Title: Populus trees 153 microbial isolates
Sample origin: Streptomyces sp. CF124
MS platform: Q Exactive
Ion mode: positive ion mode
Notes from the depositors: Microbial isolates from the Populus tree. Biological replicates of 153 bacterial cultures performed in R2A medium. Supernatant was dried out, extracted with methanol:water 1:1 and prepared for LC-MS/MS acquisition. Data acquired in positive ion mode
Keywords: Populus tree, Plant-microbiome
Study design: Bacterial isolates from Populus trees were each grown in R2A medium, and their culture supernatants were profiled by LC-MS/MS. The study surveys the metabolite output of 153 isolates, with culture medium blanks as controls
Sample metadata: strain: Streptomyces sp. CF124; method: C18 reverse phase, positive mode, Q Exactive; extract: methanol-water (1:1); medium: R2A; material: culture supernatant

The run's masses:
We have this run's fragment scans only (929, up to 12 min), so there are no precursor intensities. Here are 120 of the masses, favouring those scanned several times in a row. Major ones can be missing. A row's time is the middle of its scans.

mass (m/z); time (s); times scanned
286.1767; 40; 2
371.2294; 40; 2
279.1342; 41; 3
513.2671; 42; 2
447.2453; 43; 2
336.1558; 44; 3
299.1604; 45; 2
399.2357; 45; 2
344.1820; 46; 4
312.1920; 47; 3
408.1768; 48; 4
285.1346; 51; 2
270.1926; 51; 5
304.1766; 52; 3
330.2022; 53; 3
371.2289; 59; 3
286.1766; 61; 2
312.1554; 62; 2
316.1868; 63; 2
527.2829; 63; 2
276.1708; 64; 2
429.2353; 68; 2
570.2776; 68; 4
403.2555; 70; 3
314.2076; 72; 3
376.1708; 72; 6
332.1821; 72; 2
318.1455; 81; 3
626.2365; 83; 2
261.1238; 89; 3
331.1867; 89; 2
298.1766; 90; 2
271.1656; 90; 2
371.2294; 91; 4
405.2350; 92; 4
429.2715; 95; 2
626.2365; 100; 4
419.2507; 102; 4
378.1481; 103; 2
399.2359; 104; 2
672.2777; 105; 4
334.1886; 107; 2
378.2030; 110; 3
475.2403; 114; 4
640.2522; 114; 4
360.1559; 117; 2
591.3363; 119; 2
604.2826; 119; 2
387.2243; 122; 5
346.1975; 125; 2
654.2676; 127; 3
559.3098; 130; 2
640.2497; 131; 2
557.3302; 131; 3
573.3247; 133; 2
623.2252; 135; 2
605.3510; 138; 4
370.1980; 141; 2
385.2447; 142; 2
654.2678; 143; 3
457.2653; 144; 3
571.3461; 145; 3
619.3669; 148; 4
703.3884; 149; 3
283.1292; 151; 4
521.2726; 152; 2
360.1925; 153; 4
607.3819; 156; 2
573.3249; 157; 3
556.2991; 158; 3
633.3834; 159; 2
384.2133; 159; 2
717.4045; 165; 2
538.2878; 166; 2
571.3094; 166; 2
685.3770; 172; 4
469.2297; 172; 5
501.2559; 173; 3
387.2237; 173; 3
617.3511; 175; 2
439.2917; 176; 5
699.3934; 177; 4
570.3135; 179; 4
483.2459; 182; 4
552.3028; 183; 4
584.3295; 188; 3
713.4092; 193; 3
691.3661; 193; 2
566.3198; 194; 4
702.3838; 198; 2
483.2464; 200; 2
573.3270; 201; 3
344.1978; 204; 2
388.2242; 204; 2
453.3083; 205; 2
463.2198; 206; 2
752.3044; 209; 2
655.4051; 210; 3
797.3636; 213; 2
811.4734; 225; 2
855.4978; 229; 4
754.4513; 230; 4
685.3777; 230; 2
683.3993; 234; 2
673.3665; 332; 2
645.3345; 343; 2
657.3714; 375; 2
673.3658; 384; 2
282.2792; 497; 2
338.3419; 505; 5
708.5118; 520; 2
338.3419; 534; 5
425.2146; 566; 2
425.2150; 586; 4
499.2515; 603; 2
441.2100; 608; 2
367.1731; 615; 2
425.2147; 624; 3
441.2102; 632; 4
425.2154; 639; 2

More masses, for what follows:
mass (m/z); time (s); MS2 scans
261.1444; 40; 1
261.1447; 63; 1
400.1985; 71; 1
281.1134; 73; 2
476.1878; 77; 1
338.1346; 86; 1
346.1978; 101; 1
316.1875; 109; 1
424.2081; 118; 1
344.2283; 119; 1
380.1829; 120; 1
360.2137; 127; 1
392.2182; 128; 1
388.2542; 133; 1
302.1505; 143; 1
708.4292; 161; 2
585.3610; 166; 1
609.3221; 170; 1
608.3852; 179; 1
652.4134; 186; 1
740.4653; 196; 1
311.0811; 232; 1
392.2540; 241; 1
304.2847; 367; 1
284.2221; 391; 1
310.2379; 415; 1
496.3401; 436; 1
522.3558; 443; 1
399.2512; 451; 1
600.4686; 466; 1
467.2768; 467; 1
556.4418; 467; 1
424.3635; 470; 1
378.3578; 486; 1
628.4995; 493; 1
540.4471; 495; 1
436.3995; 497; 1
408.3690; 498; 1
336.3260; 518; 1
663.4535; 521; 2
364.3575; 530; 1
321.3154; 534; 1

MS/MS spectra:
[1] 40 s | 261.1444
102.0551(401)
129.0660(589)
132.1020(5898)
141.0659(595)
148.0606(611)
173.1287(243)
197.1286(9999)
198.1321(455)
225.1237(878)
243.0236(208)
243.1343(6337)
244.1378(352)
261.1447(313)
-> [M+H]+ of C11H20N2O5; a weak lead is Glu-Leu, CC(C)CC(NC(=O)C(N)CCC(=O)O)C(=O)O or something close to it. Likely class: Carboxylic acids and derivatives.
Peak assignments: 102.0551: C4H8NO2+; 129.0660: C5H9N2O2+; 132.1020: C6H14NO2+; 141.0659: C6H9N2O2+; 148.0606: C5H10NO4+; 197.1286: C10H17N2O2+ (loss of CH2O2 + H2O); 225.1237: C11H17N2O3+ (loss of 2 H2O); 243.1343: C11H19N2O4+ (loss of H2O); 261.1447: precursor
Structure candidates for C11H20N2O5 [M+H]+, most likely first: Glu-Leu, CC(C)CC(NC(=O)C(N)CCC(=O)O)C(=O)O 34%; glutamylisoleucine, CCC(C)C(NC(=O)C(N)CCC(=O)O)C(=O)O 5%; other 61%

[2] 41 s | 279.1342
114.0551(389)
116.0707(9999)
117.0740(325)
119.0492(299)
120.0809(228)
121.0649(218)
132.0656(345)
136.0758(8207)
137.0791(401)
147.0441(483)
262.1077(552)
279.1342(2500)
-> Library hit: tyrosyl-proline; C14H18N2O4; [M+H]+; NC(Cc1ccc(O)cc1)C(=O)N1CCCC1C(=O)O. Class: Organic acids and derivatives > Carboxylic acids and derivatives.
Peak assignments: 114.0551: C5H8NO2+ (piece *N1CCCC1C(=O)O); 116.0707: C5H10NO2+ (piece *N1CCCC1C(=O)O); 119.0492: C8H7O+; 120.0809: C8H10N+ phenylalanine immonium; 121.0649: C8H9O+; 136.0758: C8H10NO+ tyrosine immonium; 147.0441: C9H7O2+; 262.1077: C14H16NO4+ (loss of NH3); 279.1342: precursor

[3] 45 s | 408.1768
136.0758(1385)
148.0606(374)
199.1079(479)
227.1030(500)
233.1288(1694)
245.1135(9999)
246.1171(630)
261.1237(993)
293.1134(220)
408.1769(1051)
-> [M+H]+ of C19H25N3O7; probably Tyr-Pro-Glu, NC(Cc1ccc(O)cc1)C(=O)N1CCCC1C(=O)NC(CCC(=O)O)C(=O)O or a near isomer. Likely class: Polypeptides.
Peak assignments: 136.0758: C8H10NO+; 199.1079: C9H15N2O3+; 227.1030: C10H15N2O4+; 233.1288: C13H17N2O2+; 245.1135: C10H17N2O5+; 261.1237: C14H17N2O3+; 408.1769: precursor

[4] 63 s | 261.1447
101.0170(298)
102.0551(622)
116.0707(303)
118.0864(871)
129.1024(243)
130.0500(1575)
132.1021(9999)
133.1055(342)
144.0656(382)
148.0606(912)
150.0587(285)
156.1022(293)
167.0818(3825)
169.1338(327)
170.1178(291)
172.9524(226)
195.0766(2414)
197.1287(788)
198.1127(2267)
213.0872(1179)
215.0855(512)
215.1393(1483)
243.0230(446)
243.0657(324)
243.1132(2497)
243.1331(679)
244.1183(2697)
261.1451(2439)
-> [M+H]+ of C11H20N2O5; a weak lead is gamma-Glutamylleucine, CC(C)CC(NC(=O)CCC(N)C(=O)O)C(=O)O or something close to it. Likely class: Carboxylic acids and derivatives.
Peak assignments: 102.0551: C4H8NO2+; 118.0864: C5H12NO2+; 130.0500: C5H8NO3+; 132.1021: C6H14NO2+; 148.0606: C5H10NO4+; 167.0818: C8H11N2O2+; 195.0766: C9H11N2O3+; 197.1287: C10H17N2O2+ (loss of CH2O2 + H2O); 198.1127: C10H16NO3+ (loss of CH5NO2); 213.0872: C9H13N2O4+; 215.1393: C10H19N2O3+ (loss of CH2O2); 244.1183: C11H18NO5+ (loss of NH3); 261.1451: precursor
Structure candidates for C11H20N2O5 [M+H]+, most likely first: gamma-Glutamylleucine, CC(C)CC(NC(=O)CCC(N)C(=O)O)C(=O)O 27%; gamma-Glu-Ile, CCC(C)C(NC(=O)CCC(N)C(=O)O)C(=O)O 9%; other 64%

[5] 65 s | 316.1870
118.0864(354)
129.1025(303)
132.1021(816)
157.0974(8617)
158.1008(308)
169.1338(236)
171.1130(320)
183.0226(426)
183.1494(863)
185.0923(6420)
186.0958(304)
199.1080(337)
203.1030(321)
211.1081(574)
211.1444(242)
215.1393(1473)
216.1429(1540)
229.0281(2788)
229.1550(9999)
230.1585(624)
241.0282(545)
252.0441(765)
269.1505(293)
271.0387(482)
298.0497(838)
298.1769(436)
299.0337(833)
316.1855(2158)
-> [M+H]+ of C14H25N3O5; a weak lead is Ser-Pro-Ile, CCC(C)C(NC(=O)C1CCCN1C(=O)C(N)CO)C(=O)O or something close to it.
Peak assignments: 132.1021: C6H14NO2+; 157.0974: C7H13N2O2+; 183.1494: C10H19N2O+; 185.0923: C8H13N2O3+; 211.1081: C10H15N2O3+; 215.1393: C10H19N2O3+; 229.1550: C11H21N2O3+ (loss of C3H5NO2); 298.1769: C14H24N3O4+ (loss of H2O); 316.1855: precursor
Structure candidates for C14H25N3O5 [M+H]+, most likely first: Ser-Pro-Ile, CCC(C)C(NC(=O)C1CCCN1C(=O)C(N)CO)C(=O)O 18%; Ser-Pro-Leu, CC(C)CC(NC(=O)C1CCCN1C(=O)C(N)CO)C(=O)O 9%; other 73%

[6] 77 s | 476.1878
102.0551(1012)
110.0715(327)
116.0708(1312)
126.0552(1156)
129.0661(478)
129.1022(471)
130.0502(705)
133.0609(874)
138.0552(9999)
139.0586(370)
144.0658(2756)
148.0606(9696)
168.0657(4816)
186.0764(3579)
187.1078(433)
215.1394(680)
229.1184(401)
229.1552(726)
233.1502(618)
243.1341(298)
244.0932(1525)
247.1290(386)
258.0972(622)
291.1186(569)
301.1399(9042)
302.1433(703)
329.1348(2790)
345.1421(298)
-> [M+H]+ of C19H29N3O11. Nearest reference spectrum (anNAM)-Ae, CC(=O)NC1C2OCC(O2)C(O)C1OC(C)C(=O)NC(C)C(=O)NC(CCC(=O)O)C(=O)O; the fit is partial, so an isomer is as likely. (Carboxylic acids and derivatives).
Peak assignments: 102.0551: C4H8NO2+; 116.0708: C5H10NO2+; 126.0552: C6H8NO2+; 129.1022: C6H13N2O+; 130.0502: C5H8NO3+; 138.0552: C7H8NO2+; 144.0658: C6H10NO3+; 148.0606: C5H10NO4+; 168.0657: C8H10NO3+; 186.0764: C8H12NO4+; 258.0972: C11H16NO6+; 301.1399: C13H21N2O6+; 329.1348: C14H21N2O7+

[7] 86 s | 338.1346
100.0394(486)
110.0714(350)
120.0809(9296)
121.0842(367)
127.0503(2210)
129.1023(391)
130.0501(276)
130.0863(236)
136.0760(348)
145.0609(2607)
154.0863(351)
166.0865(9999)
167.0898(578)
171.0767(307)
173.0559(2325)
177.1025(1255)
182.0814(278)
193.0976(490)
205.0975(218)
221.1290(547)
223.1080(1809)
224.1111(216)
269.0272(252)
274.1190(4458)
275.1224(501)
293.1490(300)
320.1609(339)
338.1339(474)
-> [M+H]+ of C15H19N3O6; a weak lead is Asp-Gly-Phe, NC(CC(=O)O)C(=O)NCC(=O)NC(Cc1ccccc1)C(=O)O or something close to it.
Peak assignments: 100.0394: C4H6NO2+; 120.0809: C8H10N+; 127.0503: C5H7N2O2+; 145.0609: C5H9N2O3+; 166.0865: C9H12NO2+; 173.0559: C6H9N2O4+; 177.1025: C10H13N2O+; 193.0976: C10H13N2O2+; 221.1290: C12H17N2O2+; 223.1080: C11H15N2O3+; 274.1190: C14H16N3O3+ (loss of CH2O2 + H2O); 338.1339: precursor

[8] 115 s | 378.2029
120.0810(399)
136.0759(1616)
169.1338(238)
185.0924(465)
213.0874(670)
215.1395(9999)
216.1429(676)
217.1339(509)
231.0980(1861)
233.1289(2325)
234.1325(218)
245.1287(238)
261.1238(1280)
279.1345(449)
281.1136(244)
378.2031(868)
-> [M+H]+ of C19H27N3O5; probably Tyr-Pro-Val, CC(C)C(NC(=O)C1CCCN1C(=O)C(N)Cc1ccc(O)cc1)C(=O)O or a near isomer. Likely class: Carboxylic acids and derivatives.
Peak assignments: 136.0759: C8H10NO+; 185.0924: C8H13N2O3+; 213.0874: C9H13N2O4+; 215.1395: C10H19N2O3+; 217.1339: C13H17N2O+; 231.0980: C9H15N2O5+; 233.1289: C13H17N2O2+; 261.1238: C14H17N2O3+; 279.1345: C14H19N2O4+ (loss of C5H9NO); 378.2031: precursor

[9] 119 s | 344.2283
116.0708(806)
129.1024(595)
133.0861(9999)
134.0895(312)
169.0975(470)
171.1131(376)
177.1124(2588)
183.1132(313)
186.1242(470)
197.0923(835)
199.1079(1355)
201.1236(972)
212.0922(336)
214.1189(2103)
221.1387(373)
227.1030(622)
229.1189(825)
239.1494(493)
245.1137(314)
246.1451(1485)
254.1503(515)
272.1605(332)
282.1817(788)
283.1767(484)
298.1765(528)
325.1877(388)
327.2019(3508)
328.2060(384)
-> [M+NH4]+ of C14H30O8, probably heptaethylene glycol, OCCOCCOCCOCCOCCOCCOCCO. Likely class: Organooxygen compounds.
Peak assignments: 133.0861: C6H13O3+ (piece *CCOCCOCCO); 177.1124: C8H17O4+ (piece *CCOCCOCCOCCO); 239.1494: C10H23O6+ (piece *OCCOCCOCCOCCOCCO); 327.2019: C14H31O8+ (loss of NH3)
Structure candidates for C14H30O8 [M+NH4]+, most likely first: heptaethylene glycol, OCCOCCOCCOCCOCCOCCOCCO 76%; other 24%

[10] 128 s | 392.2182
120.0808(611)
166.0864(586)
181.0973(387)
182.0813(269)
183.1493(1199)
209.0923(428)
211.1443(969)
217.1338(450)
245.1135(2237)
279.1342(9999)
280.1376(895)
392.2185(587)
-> [M+H]+ of C20H29N3O5; a weak lead is Ile-Pro-Tyr, CCC(C)C(N)C(=O)N1CCCC1C(=O)NC(Cc1ccc(O)cc1)C(=O)O or something close to it. Likely class: Carboxylic acids and derivatives.
Peak assignments: 120.0808: C8H10N+; 166.0864: C9H12NO2+; 183.1493: C10H19N2O+; 209.0923: C10H13N2O3+; 211.1443: C11H19N2O2+; 217.1338: C13H17N2O+; 245.1135: C10H17N2O5+; 279.1342: C14H19N2O4+; 392.2185: precursor
Structure candidates for C20H29N3O5 [M+H]+, most likely first: Ile-Pro-Tyr, CCC(C)C(N)C(=O)N1CCCC1C(=O)NC(Cc1ccc(O)cc1)C(=O)O 16%; Leu-Pro-Tyr, CC(C)CC(N)C(=O)N1CCCC1C(=O)NC(Cc1ccc(O)cc1)C(=O)O 11%; other 73%

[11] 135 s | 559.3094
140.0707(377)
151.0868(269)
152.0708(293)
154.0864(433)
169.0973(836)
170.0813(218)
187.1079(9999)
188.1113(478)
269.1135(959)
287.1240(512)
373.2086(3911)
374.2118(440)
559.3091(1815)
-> Tentative: Desferrioxamine X2 (C24H42N6O9, [M+H]+), O=C1CCC(=O)N(O)CCCCNC(=O)CCC(=O)N(O)CCCCNC(=O)CCC(=O)N(O)CCCCN1, or a close isomer. (Macrolactams).
Peak assignments: 140.0707: C7H10NO2+; 151.0868: C8H11N2O+; 152.0708: C8H10NO2+; 154.0864: C8H12NO2+; 169.0973: C8H13N2O2+; 170.0813: C8H12NO3+; 187.1079: C8H15N2O3+; 269.1135: C12H17N2O5+; 287.1240: C12H19N2O6+; 373.2086: C16H29N4O6+; 559.3091: precursor

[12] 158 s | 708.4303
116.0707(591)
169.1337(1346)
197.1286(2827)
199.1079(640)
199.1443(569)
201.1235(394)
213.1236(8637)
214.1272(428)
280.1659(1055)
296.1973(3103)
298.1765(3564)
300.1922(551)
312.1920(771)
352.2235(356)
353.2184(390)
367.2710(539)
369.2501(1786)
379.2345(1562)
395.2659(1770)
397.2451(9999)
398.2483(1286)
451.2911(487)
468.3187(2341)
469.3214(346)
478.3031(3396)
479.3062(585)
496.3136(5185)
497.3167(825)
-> [M+H]+ of C34H57N7O9; probably CC(C)C(NC(=O)C(NC(=O)C1CCCN1C(=O)C(N)C(C)O)C(C)C)C(=O)NC(C(=O)N1CCCC1C(=O)N1CCCC1C(=O)O)C(C)C or a near isomer. Likely class: Polypeptides.
Peak assignments: 116.0707: C5H10NO2+; 169.1337: C9H17N2O+; 197.1286: C10H17N2O2+; 199.1079: C9H15N2O3+; 199.1443: C10H19N2O2+; 213.1236: C10H17N2O3+; 280.1659: C14H22N3O3+; 296.1973: C15H26N3O3+; 298.1765: C14H24N3O4+; 300.1922: C14H26N3O4+; 312.1920: C15H26N3O4+; 367.2710: C19H35N4O3+; 369.2501: C18H33N4O4+; 379.2345: C19H31N4O4+; 395.2659: C20H35N4O4+; 397.2451: C19H33N4O5+; 468.3187: C23H42N5O5+; 478.3031: C24H40N5O5+; 496.3136: C24H42N5O6+

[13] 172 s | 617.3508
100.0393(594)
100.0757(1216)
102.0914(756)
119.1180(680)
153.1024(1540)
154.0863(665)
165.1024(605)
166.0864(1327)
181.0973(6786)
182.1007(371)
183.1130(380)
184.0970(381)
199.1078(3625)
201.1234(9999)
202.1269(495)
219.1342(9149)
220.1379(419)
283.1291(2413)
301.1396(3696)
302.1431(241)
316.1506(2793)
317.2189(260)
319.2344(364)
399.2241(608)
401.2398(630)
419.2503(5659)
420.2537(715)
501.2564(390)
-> [M+H]+ of C27H48N6O10; a weak lead is O=C1CCC(=O)N(O)CCCCCNC(=O)CCC(=O)N(O)CCCCCN(O)C(=O)CCC(=O)N(O)CCCCCN1 or something close to it.
Peak assignments: 100.0393: C4H6NO2+; 100.0757: C5H10NO+; 102.0914: C5H12NO+; 119.1180: C5H15N2O+; 153.1024: C8H13N2O+; 154.0863: C8H12NO2+; 165.1024: C9H13N2O+; 166.0864: C9H12NO2+; 181.0973: C9H13N2O2+; 199.1078: C9H15N2O3+; 219.1342: C9H19N2O4+; 283.1291: C13H19N2O5+; 301.1396: C13H21N2O6+; 316.1506: C13H22N3O6+; 401.2398: C18H33N4O6+; 419.2503: C18H35N4O7+

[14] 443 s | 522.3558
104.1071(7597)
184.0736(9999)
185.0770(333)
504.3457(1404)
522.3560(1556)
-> lysophosphatidylcholine; LPC 18:1; C26H52NO7P; [M+H]+.
Peak assignments: 104.1071: C5H14NO+; 184.0736: C5H15NO4P+; 504.3457: C26H51NO6P+ (loss of H2O); 522.3560: precursor

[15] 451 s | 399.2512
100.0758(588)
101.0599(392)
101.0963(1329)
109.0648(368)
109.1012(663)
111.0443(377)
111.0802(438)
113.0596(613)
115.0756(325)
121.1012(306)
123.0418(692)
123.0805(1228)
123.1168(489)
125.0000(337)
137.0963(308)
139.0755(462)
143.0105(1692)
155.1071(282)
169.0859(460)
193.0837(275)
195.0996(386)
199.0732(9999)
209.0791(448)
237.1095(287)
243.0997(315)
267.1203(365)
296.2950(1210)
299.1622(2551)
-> [M+H]+ of C18H39O7P, probably Tri(butoxyethyl)phosphate, CCCCOCCOP(=O)(OCCOCCCC)OCCOCCCC. Likely class: Organic phosphoric acids and derivatives.
Peak assignments: 101.0963: C6H13O+ (piece *CCOCCCC); 109.1012: C8H13+; 111.0802: C7H11O+; 113.0596: C6H9O2+; 123.0805: C8H11O+; 123.1168: C9H15+; 139.0755: C8H11O2+; 143.0105: C2H8O5P+; 169.0859: C9H13O3+; 199.0732: C6H16O5P+; 299.1622: C12H28O6P+ (piece *OP(=O)(OCCOCCCC)OCCOCCCC)
Structure candidates for C18H39O7P [M+H]+, most likely first: Tri(butoxyethyl)phosphate, CCCCOCCOP(=O)(OCCOCCCC)OCCOCCCC 86%; other 14%

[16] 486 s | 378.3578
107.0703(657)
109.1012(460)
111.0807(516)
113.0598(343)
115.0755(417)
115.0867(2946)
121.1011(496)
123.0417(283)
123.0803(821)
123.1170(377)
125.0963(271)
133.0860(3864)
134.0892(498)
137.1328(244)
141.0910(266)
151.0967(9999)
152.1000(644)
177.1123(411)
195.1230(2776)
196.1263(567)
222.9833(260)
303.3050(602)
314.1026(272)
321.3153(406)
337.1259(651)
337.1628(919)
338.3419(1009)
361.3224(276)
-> [M+NH4]+ of C21H44O4; a weak lead is 2-[2-(2-pentadecoxyethoxy)ethoxy]ethanol, CCCCCCCCCCCCCCCOCCOCCOCCO or something close to it.
Peak assignments: 107.0703: C4H11O3+; 109.1012: C8H13+; 111.0807: C7H11O+; 115.0755: C6H11O2+; 121.1011: C9H13+; 123.0803: C8H11O+; 151.0967: C6H15O4+

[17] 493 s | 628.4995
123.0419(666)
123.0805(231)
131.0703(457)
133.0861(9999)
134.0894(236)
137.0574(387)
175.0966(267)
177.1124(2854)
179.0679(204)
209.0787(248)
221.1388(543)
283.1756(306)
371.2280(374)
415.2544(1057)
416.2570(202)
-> [M+NH4]+ of C32H66O10; a weak lead is CCCCCCCCCCCCCCOCCOCCOCCOCCOCCOCCOCCOCCOCCO or something close to it. Likely class: Organooxygen compounds.
Peak assignments: 131.0703: C6H11O3+; 133.0861: C6H13O3+; 177.1124: C8H17O4+; 221.1388: C10H21O5+; 415.2544: C18H39O10+

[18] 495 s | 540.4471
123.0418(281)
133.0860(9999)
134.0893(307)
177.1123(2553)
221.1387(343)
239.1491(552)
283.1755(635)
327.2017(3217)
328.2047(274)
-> [M+NH4]+ of C28H58O8; a weak lead is CCCCCCCCCCCCCCOCCOCCOCCOCCOCCOCCOCCO or something close to it. Likely class: Organooxygen compounds.
Peak assignments: 239.1491: C10H23O6+; 283.1755: C12H27O7+; 327.2017: C14H31O8+

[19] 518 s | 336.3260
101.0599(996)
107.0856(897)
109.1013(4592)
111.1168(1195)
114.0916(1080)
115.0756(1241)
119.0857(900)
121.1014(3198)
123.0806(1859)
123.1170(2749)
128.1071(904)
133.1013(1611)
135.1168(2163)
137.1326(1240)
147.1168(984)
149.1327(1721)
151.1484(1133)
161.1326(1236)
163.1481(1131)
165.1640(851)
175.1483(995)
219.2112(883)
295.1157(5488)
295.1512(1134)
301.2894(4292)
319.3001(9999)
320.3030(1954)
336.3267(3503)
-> Probably FA 22:2 amide, C22H41NO, as [M+H]+.
Peak assignments: 107.0856: C8H11+; 109.1013: C8H13+; 111.1168: C8H15+; 114.0916: C6H12NO+; 119.0857: C9H11+; 121.1014: C9H13+; 123.0806: C8H11O+; 123.1170: C9H15+; 128.1071: C7H14NO+; 133.1013: C10H13+; 135.1168: C10H15+; 137.1326: C10H17+; 147.1168: C11H15+; 149.1327: C11H17+; 151.1484: C11H19+; 161.1326: C12H17+; 163.1481: C12H19+; 165.1640: C12H21+; 175.1483: C13H19+; 219.2112: C16H27+; 301.2894: C22H37+ (loss of H2O + NH3); 319.3001: C22H39O+ (loss of NH3); 336.3267: precursor

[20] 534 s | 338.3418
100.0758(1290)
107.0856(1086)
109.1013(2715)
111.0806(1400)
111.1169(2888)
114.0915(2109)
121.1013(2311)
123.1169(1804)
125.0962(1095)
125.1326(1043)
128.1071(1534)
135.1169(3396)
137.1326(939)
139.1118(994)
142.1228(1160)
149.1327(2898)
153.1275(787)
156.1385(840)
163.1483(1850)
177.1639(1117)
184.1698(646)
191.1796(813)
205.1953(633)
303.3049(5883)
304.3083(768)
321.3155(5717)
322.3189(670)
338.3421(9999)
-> [M+H]+ of FA 22:1 amide, C22H43NO; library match, given at the level the spectrum supports. (fatty acid amide).
Peak assignments: 109.1013: C8H13+; 111.1169: C8H15+; 114.0915: C6H12NO+; 121.1013: C9H13+; 123.1169: C9H15+; 125.1326: C9H17+; 128.1071: C7H14NO+; 135.1169: C10H15+; 137.1326: C10H17+; 139.1118: C9H15O+; 142.1228: C8H16NO+; 149.1327: C11H17+; 153.1275: C10H17O+; 156.1385: C9H18NO+; 163.1483: C12H19+; 177.1639: C13H21+; 184.1698: C11H22NO+; 303.3049: C22H39+ (loss of H2O + NH3); 321.3155: C22H41O+ (loss of NH3); 338.3421: precursor

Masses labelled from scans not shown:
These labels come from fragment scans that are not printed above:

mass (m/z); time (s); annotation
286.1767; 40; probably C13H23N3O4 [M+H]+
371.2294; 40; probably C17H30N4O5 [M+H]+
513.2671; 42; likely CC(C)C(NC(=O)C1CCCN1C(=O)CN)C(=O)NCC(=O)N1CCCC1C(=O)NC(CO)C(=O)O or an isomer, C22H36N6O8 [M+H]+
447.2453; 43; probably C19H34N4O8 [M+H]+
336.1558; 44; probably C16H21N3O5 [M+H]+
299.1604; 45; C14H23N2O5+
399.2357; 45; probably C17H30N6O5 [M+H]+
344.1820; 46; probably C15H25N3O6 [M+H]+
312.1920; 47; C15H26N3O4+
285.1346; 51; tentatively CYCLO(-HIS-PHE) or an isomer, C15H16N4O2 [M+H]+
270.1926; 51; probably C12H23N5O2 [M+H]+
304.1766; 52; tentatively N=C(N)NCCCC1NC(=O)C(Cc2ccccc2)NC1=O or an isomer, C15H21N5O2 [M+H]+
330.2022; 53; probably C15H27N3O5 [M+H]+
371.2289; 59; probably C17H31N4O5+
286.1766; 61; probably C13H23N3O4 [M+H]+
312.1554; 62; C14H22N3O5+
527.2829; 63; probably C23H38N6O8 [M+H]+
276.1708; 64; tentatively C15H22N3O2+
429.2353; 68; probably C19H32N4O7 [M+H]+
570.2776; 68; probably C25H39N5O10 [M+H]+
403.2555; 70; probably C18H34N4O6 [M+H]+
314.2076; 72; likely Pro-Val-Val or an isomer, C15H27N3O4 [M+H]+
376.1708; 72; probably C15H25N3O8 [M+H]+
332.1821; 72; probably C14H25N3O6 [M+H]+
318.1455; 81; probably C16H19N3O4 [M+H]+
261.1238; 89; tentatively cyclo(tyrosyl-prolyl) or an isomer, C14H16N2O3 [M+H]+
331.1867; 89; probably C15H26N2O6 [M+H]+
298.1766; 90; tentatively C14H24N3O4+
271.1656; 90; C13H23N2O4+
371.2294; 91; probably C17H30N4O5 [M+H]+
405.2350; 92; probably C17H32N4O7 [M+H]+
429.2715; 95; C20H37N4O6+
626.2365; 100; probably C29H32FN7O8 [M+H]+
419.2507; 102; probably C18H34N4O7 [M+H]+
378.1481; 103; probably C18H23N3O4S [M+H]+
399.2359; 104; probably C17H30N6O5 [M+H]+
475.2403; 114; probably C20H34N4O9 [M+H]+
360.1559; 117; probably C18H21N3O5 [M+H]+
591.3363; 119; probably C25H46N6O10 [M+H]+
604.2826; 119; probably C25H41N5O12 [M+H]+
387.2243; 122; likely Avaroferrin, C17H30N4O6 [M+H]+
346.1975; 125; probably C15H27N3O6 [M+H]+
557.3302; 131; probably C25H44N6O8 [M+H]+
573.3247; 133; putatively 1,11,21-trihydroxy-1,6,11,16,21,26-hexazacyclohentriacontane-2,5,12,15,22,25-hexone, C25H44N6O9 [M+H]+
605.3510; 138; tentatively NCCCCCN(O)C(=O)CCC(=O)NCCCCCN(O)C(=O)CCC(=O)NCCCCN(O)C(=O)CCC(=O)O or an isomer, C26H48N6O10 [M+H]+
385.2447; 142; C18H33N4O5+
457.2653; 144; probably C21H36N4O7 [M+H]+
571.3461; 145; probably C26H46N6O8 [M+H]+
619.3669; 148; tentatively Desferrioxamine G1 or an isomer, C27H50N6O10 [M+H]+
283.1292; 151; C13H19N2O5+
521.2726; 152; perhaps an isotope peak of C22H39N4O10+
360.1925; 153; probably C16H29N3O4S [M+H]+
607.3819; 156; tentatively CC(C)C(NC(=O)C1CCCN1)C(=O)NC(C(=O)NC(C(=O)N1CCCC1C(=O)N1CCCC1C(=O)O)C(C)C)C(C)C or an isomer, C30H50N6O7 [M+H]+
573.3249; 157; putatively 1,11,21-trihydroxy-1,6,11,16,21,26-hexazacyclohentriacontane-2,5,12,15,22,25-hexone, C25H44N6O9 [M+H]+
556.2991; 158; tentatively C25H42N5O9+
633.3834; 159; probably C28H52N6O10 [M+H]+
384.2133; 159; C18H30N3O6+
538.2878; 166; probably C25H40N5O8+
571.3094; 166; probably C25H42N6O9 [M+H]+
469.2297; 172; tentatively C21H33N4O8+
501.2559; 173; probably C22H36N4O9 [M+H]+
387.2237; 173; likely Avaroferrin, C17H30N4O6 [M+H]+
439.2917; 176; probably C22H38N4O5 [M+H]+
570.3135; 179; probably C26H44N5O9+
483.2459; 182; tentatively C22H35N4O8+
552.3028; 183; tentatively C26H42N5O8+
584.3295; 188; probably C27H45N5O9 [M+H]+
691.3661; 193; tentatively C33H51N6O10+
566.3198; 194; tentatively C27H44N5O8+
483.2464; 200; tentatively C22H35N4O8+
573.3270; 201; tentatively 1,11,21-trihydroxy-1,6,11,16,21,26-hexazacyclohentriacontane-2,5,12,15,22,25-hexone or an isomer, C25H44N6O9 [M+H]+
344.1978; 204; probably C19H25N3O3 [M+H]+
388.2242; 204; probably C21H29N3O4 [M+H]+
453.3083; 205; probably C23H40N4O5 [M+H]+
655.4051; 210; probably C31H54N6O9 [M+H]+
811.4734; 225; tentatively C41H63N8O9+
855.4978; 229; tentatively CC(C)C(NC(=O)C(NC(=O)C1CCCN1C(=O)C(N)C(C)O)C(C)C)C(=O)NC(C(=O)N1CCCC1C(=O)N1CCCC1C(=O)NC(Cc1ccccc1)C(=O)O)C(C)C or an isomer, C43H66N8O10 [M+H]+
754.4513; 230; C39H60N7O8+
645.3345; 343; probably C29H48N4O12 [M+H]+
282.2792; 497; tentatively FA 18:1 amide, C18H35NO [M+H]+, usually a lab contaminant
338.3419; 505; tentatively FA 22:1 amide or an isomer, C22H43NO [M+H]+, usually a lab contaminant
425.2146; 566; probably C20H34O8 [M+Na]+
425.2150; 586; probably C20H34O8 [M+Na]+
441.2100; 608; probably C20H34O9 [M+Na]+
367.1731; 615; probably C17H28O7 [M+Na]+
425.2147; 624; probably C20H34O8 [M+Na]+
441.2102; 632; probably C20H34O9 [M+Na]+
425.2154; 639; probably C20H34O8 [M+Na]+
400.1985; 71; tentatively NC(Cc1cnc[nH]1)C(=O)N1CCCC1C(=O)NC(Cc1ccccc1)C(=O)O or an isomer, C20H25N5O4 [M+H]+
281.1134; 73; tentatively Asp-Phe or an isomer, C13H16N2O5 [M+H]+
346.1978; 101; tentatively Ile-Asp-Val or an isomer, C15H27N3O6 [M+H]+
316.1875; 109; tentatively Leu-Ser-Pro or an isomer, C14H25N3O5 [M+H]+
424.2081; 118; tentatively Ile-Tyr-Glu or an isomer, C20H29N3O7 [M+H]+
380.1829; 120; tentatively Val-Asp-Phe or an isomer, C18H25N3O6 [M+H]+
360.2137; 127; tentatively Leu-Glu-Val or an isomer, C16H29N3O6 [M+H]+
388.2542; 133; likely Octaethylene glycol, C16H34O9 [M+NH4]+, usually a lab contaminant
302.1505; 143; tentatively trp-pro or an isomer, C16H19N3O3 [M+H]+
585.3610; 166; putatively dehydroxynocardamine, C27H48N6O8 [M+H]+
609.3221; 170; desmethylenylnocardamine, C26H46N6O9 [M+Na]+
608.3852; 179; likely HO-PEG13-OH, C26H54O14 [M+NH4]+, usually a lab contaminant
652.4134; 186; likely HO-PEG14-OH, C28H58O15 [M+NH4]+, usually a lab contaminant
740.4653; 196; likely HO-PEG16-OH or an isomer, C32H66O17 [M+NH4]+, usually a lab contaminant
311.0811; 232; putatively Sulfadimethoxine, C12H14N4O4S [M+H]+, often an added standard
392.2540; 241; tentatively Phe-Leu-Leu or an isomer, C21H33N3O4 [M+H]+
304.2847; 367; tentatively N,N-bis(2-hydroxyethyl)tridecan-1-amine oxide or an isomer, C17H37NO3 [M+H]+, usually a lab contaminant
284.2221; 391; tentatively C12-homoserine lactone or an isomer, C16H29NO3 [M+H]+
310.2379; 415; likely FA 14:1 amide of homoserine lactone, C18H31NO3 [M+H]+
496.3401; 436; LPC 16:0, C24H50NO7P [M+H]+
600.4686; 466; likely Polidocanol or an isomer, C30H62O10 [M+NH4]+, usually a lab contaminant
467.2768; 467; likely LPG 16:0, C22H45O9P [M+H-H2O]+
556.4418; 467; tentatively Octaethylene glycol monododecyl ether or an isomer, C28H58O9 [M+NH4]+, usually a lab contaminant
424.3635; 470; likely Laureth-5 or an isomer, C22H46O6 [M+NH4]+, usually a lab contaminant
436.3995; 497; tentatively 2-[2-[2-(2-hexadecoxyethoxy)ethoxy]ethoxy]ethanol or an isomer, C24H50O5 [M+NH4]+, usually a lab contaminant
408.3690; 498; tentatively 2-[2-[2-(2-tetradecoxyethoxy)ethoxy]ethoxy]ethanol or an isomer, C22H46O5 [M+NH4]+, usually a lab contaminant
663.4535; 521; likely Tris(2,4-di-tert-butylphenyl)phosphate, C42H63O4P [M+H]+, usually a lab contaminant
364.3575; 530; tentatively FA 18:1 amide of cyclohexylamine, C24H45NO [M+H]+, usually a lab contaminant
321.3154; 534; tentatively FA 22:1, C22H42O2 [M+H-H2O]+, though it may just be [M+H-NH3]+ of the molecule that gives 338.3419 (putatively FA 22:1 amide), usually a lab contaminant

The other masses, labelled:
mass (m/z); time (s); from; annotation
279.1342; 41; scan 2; putatively tyrosyl-proline, C14H18N2O4 [M+H]+
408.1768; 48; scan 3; likely Tyr-Pro-Glu or an isomer, C19H25N3O7 [M+H]+
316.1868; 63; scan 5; tentatively Ser-Pro-Ile or an isomer, C14H25N3O5 [M+H]+
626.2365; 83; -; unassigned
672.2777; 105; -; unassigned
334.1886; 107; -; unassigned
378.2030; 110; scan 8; likely Tyr-Pro-Val or an isomer, C19H27N3O5 [M+H]+
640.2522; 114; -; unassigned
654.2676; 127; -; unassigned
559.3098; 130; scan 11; tentatively Desferrioxamine X2 or an isomer, C24H42N6O9 [M+H]+
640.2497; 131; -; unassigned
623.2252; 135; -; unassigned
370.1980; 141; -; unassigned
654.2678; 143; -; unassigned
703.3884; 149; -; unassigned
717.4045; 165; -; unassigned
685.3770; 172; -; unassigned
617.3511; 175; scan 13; tentatively O=C1CCC(=O)N(O)CCCCCNC(=O)CCC(=O)N(O)CCCCCN(O)C(=O)CCC(=O)N(O)CCCCCN1 or an isomer, C27H48N6O10 [M+H]+
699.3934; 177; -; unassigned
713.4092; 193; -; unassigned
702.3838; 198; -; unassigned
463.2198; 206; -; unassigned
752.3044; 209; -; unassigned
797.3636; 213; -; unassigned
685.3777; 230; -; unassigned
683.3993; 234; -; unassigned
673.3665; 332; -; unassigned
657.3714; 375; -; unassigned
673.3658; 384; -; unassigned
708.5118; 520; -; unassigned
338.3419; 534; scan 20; putatively FA 22:1 amide, C22H43NO [M+H]+, usually a lab contaminant
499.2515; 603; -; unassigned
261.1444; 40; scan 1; tentatively Glu-Leu or an isomer, C11H20N2O5 [M+H]+
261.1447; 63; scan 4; tentatively gamma-Glutamylleucine or an isomer, C11H20N2O5 [M+H]+
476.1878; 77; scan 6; tentatively (anNAM)-Ae or an isomer, C19H29N3O11 [M+H]+
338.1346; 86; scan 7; tentatively Asp-Gly-Phe or an isomer, C15H19N3O6 [M+H]+
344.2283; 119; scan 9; likely heptaethylene glycol, C14H30O8 [M+NH4]+, usually a lab contaminant
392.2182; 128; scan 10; tentatively Ile-Pro-Tyr or an isomer, C20H29N3O5 [M+H]+
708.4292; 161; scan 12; likely CC(C)C(NC(=O)C(NC(=O)C1CCCN1C(=O)C(N)C(C)O)C(C)C)C(=O)NC(C(=O)N1CCCC1C(=O)N1CCCC1C(=O)O)C(C)C or an isomer, C34H57N7O9 [M+H]+
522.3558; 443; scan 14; LPC 18:1, C26H52NO7P [M+H]+
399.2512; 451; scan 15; likely Tri(butoxyethyl)phosphate, C18H39O7P [M+H]+, usually a lab contaminant
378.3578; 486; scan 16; tentatively 2-[2-(2-pentadecoxyethoxy)ethoxy]ethanol or an isomer, C21H44O4 [M+NH4]+, usually a lab contaminant
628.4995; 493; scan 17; tentatively CCCCCCCCCCCCCCOCCOCCOCCOCCOCCOCCOCCOCCOCCO or an isomer, C32H66O10 [M+NH4]+, usually a lab contaminant
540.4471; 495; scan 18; tentatively CCCCCCCCCCCCCCOCCOCCOCCOCCOCCOCCOCCO or an isomer, C28H58O8 [M+NH4]+, usually a lab contaminant
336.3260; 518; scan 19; likely FA 22:2 amide, C22H41NO [M+H]+, usually a lab contaminant

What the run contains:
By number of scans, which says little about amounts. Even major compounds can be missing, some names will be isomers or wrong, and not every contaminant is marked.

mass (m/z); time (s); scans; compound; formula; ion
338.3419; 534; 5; putatively FA 22:1 amide, usually a lab contaminant; C22H43NO; [M+H]+
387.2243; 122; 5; likely Avaroferrin; C17H30N4O6; [M+H]+
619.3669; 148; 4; tentatively Desferrioxamine G1 or an isomer; C27H50N6O10; [M+H]+
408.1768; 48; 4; likely Tyr-Pro-Glu or an isomer; C19H25N3O7; [M+H]+
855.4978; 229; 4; tentatively CC(C)C(NC(=O)C(NC(=O)C1CCCN1C(=O)C(N)C(C)O)C(C)C)C(=O)NC(C(=O)N1CCCC1C(=O)N1CCCC1C(=O)NC(Cc1ccccc1)C(=O)O)C(C)C or an isomer; C43H66N8O10; [M+H]+
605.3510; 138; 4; tentatively NCCCCCN(O)C(=O)CCC(=O)NCCCCCN(O)C(=O)CCC(=O)NCCCCN(O)C(=O)CCC(=O)O or an isomer; C26H48N6O10; [M+H]+
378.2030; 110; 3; likely Tyr-Pro-Val or an isomer; C19H27N3O5; [M+H]+
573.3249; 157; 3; putatively 1,11,21-trihydroxy-1,6,11,16,21,26-hexazacyclohentriacontane-2,5,12,15,22,25-hexone; C25H44N6O9; [M+H]+
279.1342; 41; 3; putatively tyrosyl-proline; C14H18N2O4; [M+H]+
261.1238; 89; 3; tentatively cyclo(tyrosyl-prolyl) or an isomer; C14H16N2O3; [M+H]+
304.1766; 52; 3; tentatively N=C(N)NCCCC1NC(=O)C(Cc2ccccc2)NC1=O or an isomer; C15H21N5O2; [M+H]+
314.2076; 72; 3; likely Pro-Val-Val or an isomer; C15H27N3O4; [M+H]+
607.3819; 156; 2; tentatively CC(C)C(NC(=O)C1CCCN1)C(=O)NC(C(=O)NC(C(=O)N1CCCC1C(=O)N1CCCC1C(=O)O)C(C)C)C(C)C or an isomer; C30H50N6O7; [M+H]+
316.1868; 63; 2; tentatively Ser-Pro-Ile or an isomer; C14H25N3O5; [M+H]+
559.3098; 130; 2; tentatively Desferrioxamine X2 or an isomer; C24H42N6O9; [M+H]+
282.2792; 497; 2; tentatively FA 18:1 amide, usually a lab contaminant; C18H35NO; [M+H]+
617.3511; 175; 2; tentatively O=C1CCC(=O)N(O)CCCCCNC(=O)CCC(=O)N(O)CCCCCN(O)C(=O)CCC(=O)N(O)CCCCCN1 or an isomer; C27H48N6O10; [M+H]+
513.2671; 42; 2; likely CC(C)C(NC(=O)C1CCCN1C(=O)CN)C(=O)NCC(=O)N1CCCC1C(=O)NC(CO)C(=O)O or an isomer; C22H36N6O8; [M+H]+
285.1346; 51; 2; tentatively CYCLO(-HIS-PHE) or an isomer; C15H16N4O2; [M+H]+
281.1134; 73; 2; tentatively Asp-Phe or an isomer; C13H16N2O5; [M+H]+
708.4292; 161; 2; likely CC(C)C(NC(=O)C(NC(=O)C1CCCN1C(=O)C(N)C(C)O)C(C)C)C(=O)NC(C(=O)N1CCCC1C(=O)N1CCCC1C(=O)O)C(C)C or an isomer; C34H57N7O9; [M+H]+
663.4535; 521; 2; likely Tris(2,4-di-tert-butylphenyl)phosphate, usually a lab contaminant; C42H63O4P; [M+H]+
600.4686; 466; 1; likely Polidocanol or an isomer, usually a lab contaminant; C30H62O10; [M+NH4]+
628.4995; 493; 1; tentatively CCCCCCCCCCCCCCOCCOCCOCCOCCOCCOCCOCCOCCOCCO or an isomer, usually a lab contaminant; C32H66O10; [M+NH4]+
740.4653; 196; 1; likely HO-PEG16-OH or an isomer, usually a lab contaminant; C32H66O17; [M+NH4]+
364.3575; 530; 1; tentatively FA 18:1 amide of cyclohexylamine, usually a lab contaminant; C24H45NO; [M+H]+
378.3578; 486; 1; tentatively 2-[2-(2-pentadecoxyethoxy)ethoxy]ethanol or an isomer, usually a lab contaminant; C21H44O4; [M+NH4]+
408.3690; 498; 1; tentatively 2-[2-[2-(2-tetradecoxyethoxy)ethoxy]ethoxy]ethanol or an isomer, usually a lab contaminant; C22H46O5; [M+NH4]+
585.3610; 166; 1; putatively dehydroxynocardamine; C27H48N6O8; [M+H]+
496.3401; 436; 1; LPC 16:0; C24H50NO7P; [M+H]+
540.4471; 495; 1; tentatively CCCCCCCCCCCCCCOCCOCCOCCOCCOCCOCCOCCO or an isomer, usually a lab contaminant; C28H58O8; [M+NH4]+
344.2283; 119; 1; likely heptaethylene glycol, usually a lab contaminant; C14H30O8; [M+NH4]+
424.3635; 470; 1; likely Laureth-5 or an isomer, usually a lab contaminant; C22H46O6; [M+NH4]+
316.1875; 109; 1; tentatively Leu-Ser-Pro or an isomer; C14H25N3O5; [M+H]+
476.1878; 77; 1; tentatively (anNAM)-Ae or an isomer; C19H29N3O11; [M+H]+
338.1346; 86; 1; tentatively Asp-Gly-Phe or an isomer; C15H19N3O6; [M+H]+
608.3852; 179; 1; likely HO-PEG13-OH, usually a lab contaminant; C26H54O14; [M+NH4]+
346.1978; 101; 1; tentatively Ile-Asp-Val or an isomer; C15H27N3O6; [M+H]+
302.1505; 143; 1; tentatively trp-pro or an isomer; C16H19N3O3; [M+H]+
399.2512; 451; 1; likely Tri(butoxyethyl)phosphate, usually a lab contaminant; C18H39O7P; [M+H]+
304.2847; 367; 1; tentatively N,N-bis(2-hydroxyethyl)tridecan-1-amine oxide or an isomer, usually a lab contaminant; C17H37NO3; [M+H]+
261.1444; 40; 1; tentatively Glu-Leu or an isomer; C11H20N2O5; [M+H]+
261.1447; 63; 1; tentatively gamma-Glutamylleucine or an isomer; C11H20N2O5; [M+H]+
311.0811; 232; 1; putatively Sulfadimethoxine, often an added standard; C12H14N4O4S; [M+H]+
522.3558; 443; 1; LPC 18:1; C26H52NO7P; [M+H]+
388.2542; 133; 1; likely Octaethylene glycol, usually a lab contaminant; C16H34O9; [M+NH4]+
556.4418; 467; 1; tentatively Octaethylene glycol monododecyl ether or an isomer, usually a lab contaminant; C28H58O9; [M+NH4]+
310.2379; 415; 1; likely FA 14:1 amide of homoserine lactone; C18H31NO3; [M+H]+
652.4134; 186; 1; likely HO-PEG14-OH, usually a lab contaminant; C28H58O15; [M+NH4]+
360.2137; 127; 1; tentatively Leu-Glu-Val or an isomer; C16H29N3O6; [M+H]+
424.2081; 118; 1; tentatively Ile-Tyr-Glu or an isomer; C20H29N3O7; [M+H]+
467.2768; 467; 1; likely LPG 16:0; C22H45O9P; [M+H-H2O]+
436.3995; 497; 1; tentatively 2-[2-[2-(2-hexadecoxyethoxy)ethoxy]ethoxy]ethanol or an isomer, usually a lab contaminant; C24H50O5; [M+NH4]+
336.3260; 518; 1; likely FA 22:2 amide, usually a lab contaminant; C22H41NO; [M+H]+
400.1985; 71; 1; tentatively NC(Cc1cnc[nH]1)C(=O)N1CCCC1C(=O)NC(Cc1ccccc1)C(=O)O or an isomer; C20H25N5O4; [M+H]+
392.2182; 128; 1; tentatively Ile-Pro-Tyr or an isomer; C20H29N3O5; [M+H]+
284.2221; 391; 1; tentatively C12-homoserine lactone or an isomer; C16H29NO3; [M+H]+
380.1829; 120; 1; tentatively Val-Asp-Phe or an isomer; C18H25N3O6; [M+H]+
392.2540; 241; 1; tentatively Phe-Leu-Leu or an isomer; C21H33N3O4; [M+H]+
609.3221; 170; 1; desmethylenylnocardamine; C26H46N6O9; [M+Na]+